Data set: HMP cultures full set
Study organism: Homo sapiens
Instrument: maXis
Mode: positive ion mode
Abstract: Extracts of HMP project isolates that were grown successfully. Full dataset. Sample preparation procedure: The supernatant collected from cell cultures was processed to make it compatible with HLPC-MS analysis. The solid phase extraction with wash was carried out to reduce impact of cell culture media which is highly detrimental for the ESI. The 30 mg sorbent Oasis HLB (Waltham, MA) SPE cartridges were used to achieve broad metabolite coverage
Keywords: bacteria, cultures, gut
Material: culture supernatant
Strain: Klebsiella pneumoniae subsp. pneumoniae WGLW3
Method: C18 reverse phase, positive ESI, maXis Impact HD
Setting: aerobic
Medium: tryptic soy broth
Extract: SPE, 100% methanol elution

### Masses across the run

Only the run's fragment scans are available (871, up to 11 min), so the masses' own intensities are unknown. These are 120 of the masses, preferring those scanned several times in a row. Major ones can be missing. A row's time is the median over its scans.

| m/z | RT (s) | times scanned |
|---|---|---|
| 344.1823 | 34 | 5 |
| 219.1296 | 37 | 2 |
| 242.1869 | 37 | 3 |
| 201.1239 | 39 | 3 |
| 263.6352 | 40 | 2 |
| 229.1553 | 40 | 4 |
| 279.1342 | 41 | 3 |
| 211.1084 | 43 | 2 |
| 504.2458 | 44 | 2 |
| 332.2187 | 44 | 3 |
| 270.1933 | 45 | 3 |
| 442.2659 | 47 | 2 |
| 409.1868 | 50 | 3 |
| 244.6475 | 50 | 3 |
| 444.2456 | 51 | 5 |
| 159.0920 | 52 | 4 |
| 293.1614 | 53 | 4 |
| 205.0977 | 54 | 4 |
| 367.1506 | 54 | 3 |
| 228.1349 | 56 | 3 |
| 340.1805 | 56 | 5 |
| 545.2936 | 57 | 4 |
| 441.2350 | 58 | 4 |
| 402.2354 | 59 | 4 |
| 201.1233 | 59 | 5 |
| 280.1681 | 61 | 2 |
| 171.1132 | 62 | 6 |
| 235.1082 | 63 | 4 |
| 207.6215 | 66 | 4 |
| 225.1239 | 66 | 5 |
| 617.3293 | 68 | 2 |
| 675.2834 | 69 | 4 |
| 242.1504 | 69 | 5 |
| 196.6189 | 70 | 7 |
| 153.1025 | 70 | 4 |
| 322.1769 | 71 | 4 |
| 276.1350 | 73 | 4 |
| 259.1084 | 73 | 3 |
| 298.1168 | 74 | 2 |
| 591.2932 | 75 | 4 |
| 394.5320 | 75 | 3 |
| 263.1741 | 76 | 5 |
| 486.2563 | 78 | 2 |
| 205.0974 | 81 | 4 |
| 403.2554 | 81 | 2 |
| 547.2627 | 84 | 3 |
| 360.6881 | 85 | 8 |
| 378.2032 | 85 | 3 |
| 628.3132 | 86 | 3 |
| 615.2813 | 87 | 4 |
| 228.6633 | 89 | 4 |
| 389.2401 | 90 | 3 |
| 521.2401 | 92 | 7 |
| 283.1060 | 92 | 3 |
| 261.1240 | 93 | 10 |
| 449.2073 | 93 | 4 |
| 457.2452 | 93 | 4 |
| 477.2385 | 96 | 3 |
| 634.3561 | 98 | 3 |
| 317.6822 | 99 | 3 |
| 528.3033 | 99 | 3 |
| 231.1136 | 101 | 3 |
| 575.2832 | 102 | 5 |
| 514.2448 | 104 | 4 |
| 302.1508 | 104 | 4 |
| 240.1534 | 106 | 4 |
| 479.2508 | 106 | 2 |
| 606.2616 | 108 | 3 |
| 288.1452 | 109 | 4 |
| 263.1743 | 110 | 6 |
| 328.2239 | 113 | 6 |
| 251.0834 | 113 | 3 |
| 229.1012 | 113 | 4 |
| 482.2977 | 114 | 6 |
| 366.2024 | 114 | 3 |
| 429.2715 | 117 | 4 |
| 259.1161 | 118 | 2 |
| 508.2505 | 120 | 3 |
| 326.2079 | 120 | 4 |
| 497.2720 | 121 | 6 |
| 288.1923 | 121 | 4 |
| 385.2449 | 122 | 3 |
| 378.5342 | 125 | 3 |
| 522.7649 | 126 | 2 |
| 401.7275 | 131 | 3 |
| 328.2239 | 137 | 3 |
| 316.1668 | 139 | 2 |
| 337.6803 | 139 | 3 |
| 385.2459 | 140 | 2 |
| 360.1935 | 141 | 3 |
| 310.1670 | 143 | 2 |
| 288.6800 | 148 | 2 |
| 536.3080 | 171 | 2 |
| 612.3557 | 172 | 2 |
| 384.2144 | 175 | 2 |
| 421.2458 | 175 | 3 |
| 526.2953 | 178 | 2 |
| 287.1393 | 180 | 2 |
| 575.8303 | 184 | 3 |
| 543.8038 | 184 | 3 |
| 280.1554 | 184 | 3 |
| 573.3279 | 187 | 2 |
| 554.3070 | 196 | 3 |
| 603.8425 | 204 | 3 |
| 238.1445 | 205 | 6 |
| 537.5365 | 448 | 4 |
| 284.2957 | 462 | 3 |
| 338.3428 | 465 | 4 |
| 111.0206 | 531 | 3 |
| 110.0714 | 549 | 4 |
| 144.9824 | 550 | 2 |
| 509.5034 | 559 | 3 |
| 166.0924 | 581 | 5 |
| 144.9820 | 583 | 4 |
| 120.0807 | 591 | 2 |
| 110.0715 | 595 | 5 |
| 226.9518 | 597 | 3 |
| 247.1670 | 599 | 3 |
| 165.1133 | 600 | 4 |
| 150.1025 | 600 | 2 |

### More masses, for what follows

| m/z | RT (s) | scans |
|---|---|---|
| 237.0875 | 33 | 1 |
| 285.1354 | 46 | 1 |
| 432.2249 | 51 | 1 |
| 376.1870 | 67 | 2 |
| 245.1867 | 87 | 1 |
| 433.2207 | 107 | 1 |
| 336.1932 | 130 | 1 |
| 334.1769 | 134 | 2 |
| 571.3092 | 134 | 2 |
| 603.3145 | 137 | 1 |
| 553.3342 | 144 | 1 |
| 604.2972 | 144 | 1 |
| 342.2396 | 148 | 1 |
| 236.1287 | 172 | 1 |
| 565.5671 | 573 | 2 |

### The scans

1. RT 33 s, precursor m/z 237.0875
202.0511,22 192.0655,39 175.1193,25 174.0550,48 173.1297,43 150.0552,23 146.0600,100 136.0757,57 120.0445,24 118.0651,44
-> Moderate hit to Formylkynurenine, NC(CC(=O)c1ccccc1NC=O)C(=O)O; C11H12N2O4 as [M+H]+. The formula is firmer than the structure. (Organic oxygen compounds / Organooxygen compounds).
Peaks: m/z 118.0651 C8H8N+ | m/z 120.0445 C7H6NO+ | m/z 136.0757 C8H10NO+ | m/z 146.0600 C9H8NO+ loss of C2H5NO3 | m/z 150.0552 C8H8NO2+ loss of C3H5NO2 | m/z 174.0550 C10H8NO2+ loss of CH5NO2 | m/z 192.0655 C10H10NO3+ loss of CH3NO | m/z 202.0511 C11H8NO3+ loss of H2O + NH3

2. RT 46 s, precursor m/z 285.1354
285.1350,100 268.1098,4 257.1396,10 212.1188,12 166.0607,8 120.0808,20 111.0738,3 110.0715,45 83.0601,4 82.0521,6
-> Likely CYCLO(-HIS-PHE), O=C1NC(Cc2cnc[nH]2)C(=O)NC1Cc1ccccc1 or a close isomer (C15H16N4O2, [M+H]+). Class: Carboxylic acids and derivatives.
Peaks: m/z 83.0601 C4H7N2+ | m/z 110.0715 C5H8N3+ | m/z 166.0607 C7H8N3O2+ | m/z 212.1188 C13H14N3+ loss of C2H3NO2 | m/z 257.1396 C14H17N4O+ loss of CO | m/z 268.1098 C15H14N3O2+ loss of NH3 | m/z 285.1350 C15H17N4O2+ (precursor)

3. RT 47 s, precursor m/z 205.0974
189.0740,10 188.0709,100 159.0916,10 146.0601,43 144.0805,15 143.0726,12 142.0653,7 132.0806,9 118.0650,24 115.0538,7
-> C11H12N2O2, seen as [M+H]+. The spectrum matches Tryptophan, NC(Cc1c[nH]c2ccccc12)C(=O)O (MSI level 2). Belongs to Organoheterocyclic compounds / Indoles and derivatives.
Peaks: m/z 115.0538 C9H7+ loss of C2H6N2O2 | m/z 118.0650 C8H8N+ (piece *c1c[nH]c2ccccc12) | m/z 132.0806 C9H10N+ (piece *Cc1c[nH]c2ccccc12) | m/z 142.0653 C10H8N+ loss of CH5NO2 | m/z 143.0726 C10H9N+• | m/z 144.0805 C10H10N+ loss of CH3NO2 | m/z 146.0601 C9H8NO+ loss of C2H5NO | m/z 159.0916 C10H11N2+ tryptophan immonium | m/z 188.0709 C11H10NO2+ loss of NH3

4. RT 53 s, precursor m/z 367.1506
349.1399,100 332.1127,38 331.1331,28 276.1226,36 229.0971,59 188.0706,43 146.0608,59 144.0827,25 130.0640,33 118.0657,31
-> Likely 1-beta-D-Glucopyranosyl-L-tryptophan, NC(Cc1cn(C2OC(CO)C(O)C(O)C2O)c2ccccc12)C(=O)O or a close isomer (C17H22N2O7, [M+H]+).
Peaks: m/z 118.0657 C8H8N+ | m/z 130.0640 C9H8N+ | m/z 146.0608 C9H8NO+ | m/z 188.0706 C11H10NO2+ | m/z 229.0971 C13H13N2O2+ | m/z 276.1226 C15H18NO4+ loss of C2H5NO3 | m/z 332.1127 C17H18NO6+ loss of H2O + NH3 | m/z 349.1399 C17H21N2O6+ loss of H2O

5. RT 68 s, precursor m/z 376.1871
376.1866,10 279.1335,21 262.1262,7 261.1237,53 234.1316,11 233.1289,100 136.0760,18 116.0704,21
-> Likely Pro-Tyr-Pro, O=C(NC(Cc1ccc(O)cc1)C(=O)N1CCCC1C(=O)O)C1CCCN1 or a close isomer (C19H25N3O5, [M+H]+).
Peaks: m/z 116.0704 C5H10NO2+ | m/z 136.0760 C8H10NO+ | m/z 233.1289 C13H17N2O2+ | m/z 261.1237 C14H17N2O3+ | m/z 279.1335 C14H19N2O4+ loss of C5H7NO | m/z 376.1866 C19H26N3O5+ (precursor)

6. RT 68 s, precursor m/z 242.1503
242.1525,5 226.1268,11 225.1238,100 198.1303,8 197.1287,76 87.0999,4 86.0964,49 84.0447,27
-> [M+H]+ of C11H19N3O3; a weak lead is CC(C)CC1NC(=O)C(CCC(N)=O)NC1=O or something close to it. Class: Carboxylic acids and derivatives.
Peaks: m/z 84.0447 C4H6NO+ | m/z 86.0964 C5H12N+ | m/z 197.1287 C10H17N2O2+ loss of CH3NO | m/z 225.1238 C11H17N2O3+ loss of NH3 | m/z 242.1525 C11H20N3O3+ (precursor)

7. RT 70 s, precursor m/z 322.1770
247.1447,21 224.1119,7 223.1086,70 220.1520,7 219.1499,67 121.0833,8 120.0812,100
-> Likely Val-Phe-Gly, CC(C)C(N)C(=O)NC(Cc1ccccc1)C(=O)NCC(=O)O or a close isomer (C16H23N3O4, [M+H]+). Class: Polypeptides.
Peaks: m/z 219.1499 C13H19N2O+ | m/z 223.1086 C11H15N2O3+ loss of C5H9NO | m/z 247.1447 C14H19N2O2+ loss of C2H5NO2

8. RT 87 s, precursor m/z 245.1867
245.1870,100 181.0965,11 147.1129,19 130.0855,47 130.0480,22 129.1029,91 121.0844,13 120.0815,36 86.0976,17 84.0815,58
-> [M+H]+ of C12H24N2O3; a weak lead is 6-amino-2-(hexanoylamino)hexanoic acid, CCCCCC(=O)NC(CCCCN)C(=O)O or something close to it.
Peaks: m/z 84.0815 C5H10N+ | m/z 86.0976 C5H12N+ | m/z 129.1029 C6H13N2O+ | m/z 130.0855 C6H12NO2+ | m/z 147.1129 C6H15N2O2+ loss of C6H10O | m/z 245.1870 C12H25N2O3+ (precursor)
Ranked candidates for C12H24N2O3 [M+H]+: 6-amino-2-(hexanoylamino)hexanoic acid, CCCCCC(=O)NC(CCCCN)C(=O)O 27% | other 73%

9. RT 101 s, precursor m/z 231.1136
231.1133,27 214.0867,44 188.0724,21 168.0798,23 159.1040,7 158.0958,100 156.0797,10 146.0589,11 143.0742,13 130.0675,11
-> [M+H]+ of C13H14N2O2. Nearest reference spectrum Tetrahydroharman-3-carboxylic acid, CC1NC(C(=O)O)Cc2c1[nH]c1ccccc21; the fit is partial, so an isomer is as likely. Compound class: Alkaloids and derivatives / Harmala alkaloids.
Peaks: m/z 143.0742 C10H9N+• | m/z 146.0589 C9H8NO+ loss of C4H7NO | m/z 156.0797 C11H10N+ loss of C2H5NO2 | m/z 158.0958 C11H12N+ loss of C2H3NO2 | m/z 168.0798 C12H10N+ loss of CH5NO2 | m/z 214.0867 C13H12NO2+ loss of NH3 | m/z 231.1133 C13H15N2O2+ (precursor)

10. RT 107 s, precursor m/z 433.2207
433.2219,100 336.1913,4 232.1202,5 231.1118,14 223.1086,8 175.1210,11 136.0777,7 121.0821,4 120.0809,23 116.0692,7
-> [M+H]+ of C20H28N6O5; a weak lead is PyroGlu-Phe-Arg, NC(N)=NCCCC(NC(=O)C(Cc1ccccc1)NC(=O)C1CCC(=O)N1)C(=O)O or something close to it. A better scan would help confirm this.
Peaks: m/z 223.1086 C11H15N2O3+ | m/z 231.1118 C13H15N2O2+ | m/z 232.1202 C11H14N5O+ | m/z 336.1913 C17H26N3O4+ loss of C3H3N3O | m/z 433.2219 C20H29N6O5+ (precursor)

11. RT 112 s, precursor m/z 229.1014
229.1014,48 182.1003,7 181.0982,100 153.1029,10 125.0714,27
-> [M+H]+ of C10H16N2O2S; a weak lead is cyclo(methionylpropyl), CSCCC1NC(=O)C2CCCN2C1=O or something close to it.
Peaks: m/z 125.0714 C6H9N2O+ | m/z 153.1029 C8H13N2O+ loss of C2H4OS | m/z 181.0982 C9H13N2O2+ loss of CH4S | m/z 229.1014 C10H17N2O2S+ (precursor)

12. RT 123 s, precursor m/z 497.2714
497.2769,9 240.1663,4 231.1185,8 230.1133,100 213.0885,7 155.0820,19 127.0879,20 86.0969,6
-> [M+H]+ of C22H36N6O7; a weak lead is CCC(C)C(NC(=O)C1CCCN1C(=O)CN)C(=O)N1CCCC1C(=O)NC(CC(N)=O)C(=O)O or something close to it. Class: Polypeptides.
Peaks: m/z 86.0969 C5H12N+ | m/z 127.0879 C6H11N2O+ | m/z 155.0820 C7H11N2O2+ | m/z 230.1133 C9H16N3O4+ | m/z 240.1663 C7H22N5O4+ | m/z 497.2769 C22H37N6O7+ (precursor)

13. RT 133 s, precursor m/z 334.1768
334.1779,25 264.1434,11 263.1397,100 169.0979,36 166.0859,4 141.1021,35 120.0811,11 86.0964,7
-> Likely Ala-Pro-Phe, CC(N)C(=O)N1CCCC1C(=O)NC(Cc1ccccc1)C(=O)O or a close isomer (C17H23N3O4, [M+H]+). Class: Polypeptides.
Peaks: m/z 86.0964 C5H12N+ | m/z 141.1021 C7H13N2O+ | m/z 166.0859 C9H12NO2+ | m/z 169.0979 C8H13N2O2+ | m/z 263.1397 C14H19N2O3+ loss of C3H5NO | m/z 334.1779 C17H24N3O4+ (precursor)

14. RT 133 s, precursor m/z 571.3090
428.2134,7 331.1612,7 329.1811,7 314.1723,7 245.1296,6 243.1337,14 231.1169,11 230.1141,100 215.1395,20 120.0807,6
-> [M+H]+ of C25H42N6O9; a weak lead is CCC(C)C(NC(=O)C(N)CCC(=O)O)C(=O)NC(C(=O)N1CCCC1C(=O)NC(CC(N)=O)C(=O)O)C(C)C or something close to it.
Peaks: m/z 215.1395 C10H19N2O3+ | m/z 230.1141 C9H16N3O4+ | m/z 245.1296 C14H17N2O2+ | m/z 314.1723 C14H24N3O5+ | m/z 331.1612 C13H23N4O6+ | m/z 428.2134 C18H30N5O7+
Ranked candidates for C25H42N6O9 [M+H]+: CCC(C)C(NC(=O)C(N)CCC(=O)O)C(=O)NC(C(=O)N1CCCC1C(=O)NC(CC(N)=O)C(=O)O)C(C)C 13% | other 87%

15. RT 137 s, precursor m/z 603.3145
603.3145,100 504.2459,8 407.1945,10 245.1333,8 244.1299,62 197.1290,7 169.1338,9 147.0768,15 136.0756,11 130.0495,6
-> Likely CC(C)C(N)C(=O)N1CCCC1C(=O)NC(Cc1ccc(O)cc1)C(=O)N1CCCC1C(=O)NC(CCC(N)=O)C(=O)O or a close isomer (C29H42N6O8, [M+H]+). Class: Polypeptides.
Peaks: m/z 130.0495 C5H8NO3+ | m/z 136.0756 C8H10NO+ | m/z 147.0768 C5H11N2O3+ | m/z 169.1338 C9H17N2O+ | m/z 197.1290 C10H17N2O2+ | m/z 244.1299 C10H18N3O4+ | m/z 504.2459 C24H34N5O7+ loss of C5H9NO | m/z 603.3145 C29H43N6O8+ (precursor)

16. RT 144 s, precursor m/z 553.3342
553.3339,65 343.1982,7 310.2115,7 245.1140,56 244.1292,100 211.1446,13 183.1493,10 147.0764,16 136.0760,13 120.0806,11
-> [M+H]+ of C26H44N6O7; a weak lead is CC(C)CC(N)C(=O)N1CCCC1C(=O)NC(C(=O)N1CCCC1C(=O)NC(CCC(N)=O)C(=O)O)C(C)C or something close to it.
Peaks: m/z 136.0760 C8H10NO+ | m/z 147.0764 C5H11N2O3+ | m/z 183.1493 C10H19N2O+ | m/z 211.1446 C11H19N2O2+ | m/z 244.1292 C10H18N3O4+ | m/z 310.2115 C16H28N3O3+ | m/z 343.1982 C15H27N4O5+ | m/z 553.3339 C26H45N6O7+ (precursor)

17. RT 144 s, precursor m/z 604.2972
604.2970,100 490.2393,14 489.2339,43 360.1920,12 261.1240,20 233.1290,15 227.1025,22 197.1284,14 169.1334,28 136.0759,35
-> Likely beta-casochemotide-1, CC(C)C(NC(=O)C1CCCN1C(=O)C(N)Cc1ccc(O)cc1)C(=O)NC(CCC(=O)O)C(=O)N1CCCC1C(=O)O or a close isomer (C29H41N5O9, [M+H]+). Class: Polypeptides.
Peaks: m/z 136.0759 C8H10NO+ | m/z 169.1334 C9H17N2O+ | m/z 197.1284 C10H17N2O2+ | m/z 227.1025 C10H15N2O4+ | m/z 233.1290 C13H17N2O2+ | m/z 261.1240 C14H17N2O3+ | m/z 360.1920 C19H26N3O4+ | m/z 489.2339 C24H33N4O7+ | m/z 604.2970 C29H42N5O9+ (precursor)

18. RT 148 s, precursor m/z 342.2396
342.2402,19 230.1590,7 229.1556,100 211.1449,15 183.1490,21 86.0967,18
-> Level 2: diprotin A | C17H31N3O4 | [M+H]+ | CCC(C)C(N)C(=O)N1CCCC1C(=O)NC(C(=O)O)C(C)CC A positional isomer or stereoisomer could give the same spectrum. Class: Organic acids and derivatives > Carboxylic acids and derivatives.
Peaks: m/z 86.0967 C5H12N+ | m/z 183.1490 C10H19N2O+ | m/z 211.1449 C11H19N2O2+ | m/z 229.1556 C11H21N2O3+ | m/z 342.2402 C17H32N3O4+ (precursor)

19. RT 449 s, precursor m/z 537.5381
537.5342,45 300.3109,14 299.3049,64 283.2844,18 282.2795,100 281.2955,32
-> [M+H]+ of C34H68N2O2; a weak lead is N-[2-(hexadecanoylamino)ethyl]hexadecanamide, CCCCCCCCCCCCCCCC(=O)NCCNC(=O)CCCCCCCCCCCCCCC or something close to it. Class: Fatty Acyls.
Peaks: m/z 281.2955 C18H37N2+ | m/z 282.2795 C18H36NO+ | m/z 299.3049 C18H39N2O+ | m/z 537.5342 C34H69N2O2+ (precursor)

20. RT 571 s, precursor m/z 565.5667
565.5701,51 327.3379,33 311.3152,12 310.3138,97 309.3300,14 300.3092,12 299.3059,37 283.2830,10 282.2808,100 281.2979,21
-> Likely N-[2-(hexadecanoylamino)ethyl]octadecanamide, CCCCCCCCCCCCCCCCCC(=O)NCCNC(=O)CCCCCCCCCCCCCCC or a close isomer (C36H72N2O2, [M+H]+). Class: Fatty Acyls. A better scan would help confirm this.
Peaks: m/z 282.2808 C18H36NO+ | m/z 299.3059 C18H39N2O+ | m/z 327.3379 C20H43N2O+ | m/z 565.5701 C36H73N2O2+ (precursor)

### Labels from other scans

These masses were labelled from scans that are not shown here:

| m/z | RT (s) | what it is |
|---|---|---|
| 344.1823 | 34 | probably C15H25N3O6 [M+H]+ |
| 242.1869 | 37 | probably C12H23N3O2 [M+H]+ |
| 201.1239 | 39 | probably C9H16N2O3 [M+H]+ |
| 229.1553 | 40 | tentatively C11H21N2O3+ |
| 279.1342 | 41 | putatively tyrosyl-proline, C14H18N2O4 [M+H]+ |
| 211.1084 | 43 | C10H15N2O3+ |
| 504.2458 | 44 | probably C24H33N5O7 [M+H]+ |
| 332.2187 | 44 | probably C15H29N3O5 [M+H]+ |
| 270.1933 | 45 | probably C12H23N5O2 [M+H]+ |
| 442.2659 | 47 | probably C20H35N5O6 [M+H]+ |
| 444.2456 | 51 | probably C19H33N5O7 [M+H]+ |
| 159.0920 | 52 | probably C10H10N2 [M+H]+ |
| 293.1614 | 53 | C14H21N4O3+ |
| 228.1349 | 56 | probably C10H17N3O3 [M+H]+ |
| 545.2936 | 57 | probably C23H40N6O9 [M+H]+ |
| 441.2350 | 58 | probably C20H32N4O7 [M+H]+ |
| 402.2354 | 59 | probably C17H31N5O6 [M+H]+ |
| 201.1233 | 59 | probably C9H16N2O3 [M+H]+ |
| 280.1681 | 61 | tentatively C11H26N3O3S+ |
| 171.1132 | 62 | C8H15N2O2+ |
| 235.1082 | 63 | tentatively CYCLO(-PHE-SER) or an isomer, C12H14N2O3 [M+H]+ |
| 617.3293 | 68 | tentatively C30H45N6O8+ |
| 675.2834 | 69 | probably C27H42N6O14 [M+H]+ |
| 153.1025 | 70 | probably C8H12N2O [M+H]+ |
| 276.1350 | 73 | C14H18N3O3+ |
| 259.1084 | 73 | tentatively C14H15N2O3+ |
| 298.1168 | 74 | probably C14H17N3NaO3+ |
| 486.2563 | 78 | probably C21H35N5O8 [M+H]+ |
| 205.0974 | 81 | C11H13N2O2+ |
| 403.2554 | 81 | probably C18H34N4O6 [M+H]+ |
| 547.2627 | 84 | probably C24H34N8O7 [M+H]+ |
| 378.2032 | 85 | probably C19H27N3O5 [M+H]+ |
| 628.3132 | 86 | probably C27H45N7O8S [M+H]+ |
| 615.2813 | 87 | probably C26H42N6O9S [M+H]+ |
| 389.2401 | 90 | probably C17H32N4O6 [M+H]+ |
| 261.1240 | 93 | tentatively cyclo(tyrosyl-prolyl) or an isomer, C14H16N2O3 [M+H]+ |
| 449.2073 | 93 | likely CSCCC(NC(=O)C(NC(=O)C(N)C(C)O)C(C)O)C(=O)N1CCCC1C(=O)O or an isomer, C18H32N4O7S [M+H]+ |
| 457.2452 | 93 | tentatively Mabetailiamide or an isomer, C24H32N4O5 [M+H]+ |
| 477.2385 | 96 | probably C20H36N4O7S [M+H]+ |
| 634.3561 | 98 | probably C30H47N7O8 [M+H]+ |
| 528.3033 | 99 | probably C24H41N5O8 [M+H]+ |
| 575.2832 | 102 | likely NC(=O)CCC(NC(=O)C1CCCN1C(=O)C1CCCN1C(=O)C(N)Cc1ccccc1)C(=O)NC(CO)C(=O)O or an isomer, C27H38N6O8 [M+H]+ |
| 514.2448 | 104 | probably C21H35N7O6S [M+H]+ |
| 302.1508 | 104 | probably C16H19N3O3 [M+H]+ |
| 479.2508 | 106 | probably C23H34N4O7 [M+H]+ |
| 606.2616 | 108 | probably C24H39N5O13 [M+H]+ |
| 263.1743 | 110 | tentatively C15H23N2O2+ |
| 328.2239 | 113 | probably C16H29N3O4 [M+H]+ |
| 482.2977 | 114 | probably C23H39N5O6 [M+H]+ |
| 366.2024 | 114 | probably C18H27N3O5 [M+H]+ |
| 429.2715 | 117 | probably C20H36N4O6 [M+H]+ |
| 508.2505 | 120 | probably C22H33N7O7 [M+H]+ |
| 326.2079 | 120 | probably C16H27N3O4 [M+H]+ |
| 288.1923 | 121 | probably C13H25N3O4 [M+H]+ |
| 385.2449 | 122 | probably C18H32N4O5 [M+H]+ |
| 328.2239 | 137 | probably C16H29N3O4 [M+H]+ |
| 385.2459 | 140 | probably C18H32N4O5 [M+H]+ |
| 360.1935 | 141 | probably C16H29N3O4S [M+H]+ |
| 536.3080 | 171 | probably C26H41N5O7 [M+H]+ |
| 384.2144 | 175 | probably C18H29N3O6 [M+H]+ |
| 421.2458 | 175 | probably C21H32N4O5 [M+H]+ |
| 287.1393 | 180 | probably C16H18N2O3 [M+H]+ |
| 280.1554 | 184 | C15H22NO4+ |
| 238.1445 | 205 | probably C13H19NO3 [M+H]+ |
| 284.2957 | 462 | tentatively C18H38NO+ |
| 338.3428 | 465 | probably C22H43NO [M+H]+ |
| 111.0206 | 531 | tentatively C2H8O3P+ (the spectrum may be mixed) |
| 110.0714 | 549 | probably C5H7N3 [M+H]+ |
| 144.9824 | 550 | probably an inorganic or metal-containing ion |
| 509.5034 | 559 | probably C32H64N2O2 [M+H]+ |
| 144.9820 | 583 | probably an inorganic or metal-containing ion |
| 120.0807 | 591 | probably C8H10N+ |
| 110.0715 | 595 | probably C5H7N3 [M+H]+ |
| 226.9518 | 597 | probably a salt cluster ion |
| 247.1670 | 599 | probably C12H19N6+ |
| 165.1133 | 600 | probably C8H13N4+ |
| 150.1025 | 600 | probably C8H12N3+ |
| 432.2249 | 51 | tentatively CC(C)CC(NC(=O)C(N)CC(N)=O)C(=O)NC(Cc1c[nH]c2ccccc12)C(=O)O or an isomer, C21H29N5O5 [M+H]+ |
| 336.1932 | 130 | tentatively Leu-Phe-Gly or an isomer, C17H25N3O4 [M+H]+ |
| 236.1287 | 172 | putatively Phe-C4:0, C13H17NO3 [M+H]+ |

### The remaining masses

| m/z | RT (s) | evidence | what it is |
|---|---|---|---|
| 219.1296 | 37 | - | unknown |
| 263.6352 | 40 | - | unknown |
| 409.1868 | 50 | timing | probably [2M+H]+ of the molecule that gives 205.0977 (putatively Tryptophan) |
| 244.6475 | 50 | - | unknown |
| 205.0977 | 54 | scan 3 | putatively Tryptophan, C11H12N2O2 [M+H]+ |
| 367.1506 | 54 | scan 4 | likely 1-beta-D-Glucopyranosyl-L-tryptophan or an isomer, C17H22N2O7 [M+H]+ |
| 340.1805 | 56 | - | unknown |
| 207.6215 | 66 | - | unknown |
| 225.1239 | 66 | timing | probably [M+H-NH3]+ of the molecule that gives 242.1504 (tentatively CC(C)CC1NC(=O)C(CCC(N)=O)NC1=O or an isomer) |
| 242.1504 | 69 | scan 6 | tentatively CC(C)CC1NC(=O)C(CCC(N)=O)NC1=O or an isomer, C11H19N3O3 [M+H]+ |
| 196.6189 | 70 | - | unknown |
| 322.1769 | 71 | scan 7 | likely Val-Phe-Gly or an isomer, C16H23N3O4 [M+H]+ |
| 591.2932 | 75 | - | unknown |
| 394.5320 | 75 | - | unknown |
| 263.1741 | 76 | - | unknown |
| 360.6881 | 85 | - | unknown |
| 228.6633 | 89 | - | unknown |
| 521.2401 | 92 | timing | probably [2M+H]+ of the molecule that gives 261.1240 (tentatively cyclo(tyrosyl-prolyl) or an isomer) |
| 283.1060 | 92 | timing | probably [M+Na]+ of the molecule that gives 261.1240 (tentatively cyclo(tyrosyl-prolyl) or an isomer) |
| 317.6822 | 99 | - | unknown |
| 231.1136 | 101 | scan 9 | tentatively Tetrahydroharman-3-carboxylic acid or an isomer, C13H14N2O2 [M+H]+ |
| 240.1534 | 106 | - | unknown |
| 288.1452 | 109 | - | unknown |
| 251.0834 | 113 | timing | probably [M+Na]+ of the molecule that gives 229.1012 (tentatively cyclo(methionylpropyl) or an isomer) |
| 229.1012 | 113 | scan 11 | tentatively cyclo(methionylpropyl) or an isomer, C10H16N2O2S [M+H]+ |
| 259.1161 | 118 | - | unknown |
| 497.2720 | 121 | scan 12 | tentatively CCC(C)C(NC(=O)C1CCCN1C(=O)CN)C(=O)N1CCCC1C(=O)NC(CC(N)=O)C(=O)O or an isomer, C22H36N6O7 [M+H]+ |
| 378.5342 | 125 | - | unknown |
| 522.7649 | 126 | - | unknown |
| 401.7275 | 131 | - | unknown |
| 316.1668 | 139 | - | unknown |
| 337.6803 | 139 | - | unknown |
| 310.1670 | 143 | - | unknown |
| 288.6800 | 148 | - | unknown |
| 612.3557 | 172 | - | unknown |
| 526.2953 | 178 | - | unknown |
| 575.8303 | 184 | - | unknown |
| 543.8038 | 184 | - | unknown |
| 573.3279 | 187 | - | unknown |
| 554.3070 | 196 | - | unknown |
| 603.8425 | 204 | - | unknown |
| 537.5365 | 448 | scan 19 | tentatively N-[2-(hexadecanoylamino)ethyl]hexadecanamide or an isomer, C34H68N2O2 [M+H]+, usually a lab contaminant |
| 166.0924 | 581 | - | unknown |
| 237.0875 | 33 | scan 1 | tentatively Formylkynurenine or an isomer, C11H12N2O4 [M+H]+ |
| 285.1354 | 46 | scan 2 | likely CYCLO(-HIS-PHE) or an isomer, C15H16N4O2 [M+H]+ |
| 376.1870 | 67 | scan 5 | likely Pro-Tyr-Pro or an isomer, C19H25N3O5 [M+H]+ |
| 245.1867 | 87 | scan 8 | tentatively 6-amino-2-(hexanoylamino)hexanoic acid or an isomer, C12H24N2O3 [M+H]+ |
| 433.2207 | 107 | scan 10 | tentatively PyroGlu-Phe-Arg or an isomer, C20H28N6O5 [M+H]+ |
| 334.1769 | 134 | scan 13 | likely Ala-Pro-Phe or an isomer, C17H23N3O4 [M+H]+ |
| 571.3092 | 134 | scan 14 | tentatively CCC(C)C(NC(=O)C(N)CCC(=O)O)C(=O)NC(C(=O)N1CCCC1C(=O)NC(CC(N)=O)C(=O)O)C(C)C or an isomer, C25H42N6O9 [M+H]+ |
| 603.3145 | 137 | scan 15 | likely CC(C)C(N)C(=O)N1CCCC1C(=O)NC(Cc1ccc(O)cc1)C(=O)N1CCCC1C(=O)NC(CCC(N)=O)C(=O)O or an isomer, C29H42N6O8 [M+H]+ |
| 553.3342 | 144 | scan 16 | tentatively CC(C)CC(N)C(=O)N1CCCC1C(=O)NC(C(=O)N1CCCC1C(=O)NC(CCC(N)=O)C(=O)O)C(C)C or an isomer, C26H44N6O7 [M+H]+ |
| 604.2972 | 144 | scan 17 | likely beta-casochemotide-1 or an isomer, C29H41N5O9 [M+H]+ |
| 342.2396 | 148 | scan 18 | putatively diprotin A or an isomer, C17H31N3O4 [M+H]+ |
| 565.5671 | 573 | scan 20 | likely N-[2-(hexadecanoylamino)ethyl]octadecanamide or an isomer, C36H72N2O2 [M+H]+, usually a lab contaminant |

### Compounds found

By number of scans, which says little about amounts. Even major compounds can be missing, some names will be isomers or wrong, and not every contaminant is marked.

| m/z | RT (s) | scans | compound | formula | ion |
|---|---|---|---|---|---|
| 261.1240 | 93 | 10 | tentatively cyclo(tyrosyl-prolyl) or an isomer | C14H16N2O3 | [M+H]+ |
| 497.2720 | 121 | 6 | tentatively CCC(C)C(NC(=O)C1CCCN1C(=O)CN)C(=O)N1CCCC1C(=O)NC(CC(N)=O)C(=O)O or an isomer | C22H36N6O7 | [M+H]+ |
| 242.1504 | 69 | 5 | tentatively CC(C)CC1NC(=O)C(CCC(N)=O)NC1=O or an isomer | C11H19N3O3 | [M+H]+ |
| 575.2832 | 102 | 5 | likely NC(=O)CCC(NC(=O)C1CCCN1C(=O)C1CCCN1C(=O)C(N)Cc1ccccc1)C(=O)NC(CO)C(=O)O or an isomer | C27H38N6O8 | [M+H]+ |
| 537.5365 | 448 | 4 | tentatively N-[2-(hexadecanoylamino)ethyl]hexadecanamide or an isomer, usually a lab contaminant | C34H68N2O2 | [M+H]+ |
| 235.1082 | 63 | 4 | tentatively CYCLO(-PHE-SER) or an isomer | C12H14N2O3 | [M+H]+ |
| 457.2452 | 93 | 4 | tentatively Mabetailiamide or an isomer | C24H32N4O5 | [M+H]+ |
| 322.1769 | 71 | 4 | likely Val-Phe-Gly or an isomer | C16H23N3O4 | [M+H]+ |
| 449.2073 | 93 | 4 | likely CSCCC(NC(=O)C(NC(=O)C(N)C(C)O)C(C)O)C(=O)N1CCCC1C(=O)O or an isomer | C18H32N4O7S | [M+H]+ |
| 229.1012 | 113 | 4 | tentatively cyclo(methionylpropyl) or an isomer | C10H16N2O2S | [M+H]+ |
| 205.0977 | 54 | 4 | putatively Tryptophan | C11H12N2O2 | [M+H]+ |
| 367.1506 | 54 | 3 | likely 1-beta-D-Glucopyranosyl-L-tryptophan or an isomer | C17H22N2O7 | [M+H]+ |
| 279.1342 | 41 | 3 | putatively tyrosyl-proline | C14H18N2O4 | [M+H]+ |
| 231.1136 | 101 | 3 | tentatively Tetrahydroharman-3-carboxylic acid or an isomer | C13H14N2O2 | [M+H]+ |
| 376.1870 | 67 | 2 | likely Pro-Tyr-Pro or an isomer | C19H25N3O5 | [M+H]+ |
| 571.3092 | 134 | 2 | tentatively CCC(C)C(NC(=O)C(N)CCC(=O)O)C(=O)NC(C(=O)N1CCCC1C(=O)NC(CC(N)=O)C(=O)O)C(C)C or an isomer | C25H42N6O9 | [M+H]+ |
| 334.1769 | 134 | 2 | likely Ala-Pro-Phe or an isomer | C17H23N3O4 | [M+H]+ |
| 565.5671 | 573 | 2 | likely N-[2-(hexadecanoylamino)ethyl]octadecanamide or an isomer, usually a lab contaminant | C36H72N2O2 | [M+H]+ |
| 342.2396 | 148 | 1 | putatively diprotin A or an isomer | C17H31N3O4 | [M+H]+ |
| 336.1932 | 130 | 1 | tentatively Leu-Phe-Gly or an isomer | C17H25N3O4 | [M+H]+ |
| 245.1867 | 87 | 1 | tentatively 6-amino-2-(hexanoylamino)hexanoic acid or an isomer | C12H24N2O3 | [M+H]+ |
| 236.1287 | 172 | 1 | putatively Phe-C4:0 | C13H17NO3 | [M+H]+ |
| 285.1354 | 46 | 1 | likely CYCLO(-HIS-PHE) or an isomer | C15H16N4O2 | [M+H]+ |
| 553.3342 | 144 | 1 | tentatively CC(C)CC(N)C(=O)N1CCCC1C(=O)NC(C(=O)N1CCCC1C(=O)NC(CCC(N)=O)C(=O)O)C(C)C or an isomer | C26H44N6O7 | [M+H]+ |
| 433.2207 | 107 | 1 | tentatively PyroGlu-Phe-Arg or an isomer | C20H28N6O5 | [M+H]+ |
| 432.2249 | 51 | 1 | tentatively CC(C)CC(NC(=O)C(N)CC(N)=O)C(=O)NC(Cc1c[nH]c2ccccc12)C(=O)O or an isomer | C21H29N5O5 | [M+H]+ |
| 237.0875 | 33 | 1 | tentatively Formylkynurenine or an isomer | C11H12N2O4 | [M+H]+ |
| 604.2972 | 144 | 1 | likely beta-casochemotide-1 or an isomer | C29H41N5O9 | [M+H]+ |
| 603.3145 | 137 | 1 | likely CC(C)C(N)C(=O)N1CCCC1C(=O)NC(Cc1ccc(O)cc1)C(=O)N1CCCC1C(=O)NC(CCC(N)=O)C(=O)O or an isomer | C29H42N6O8 | [M+H]+ |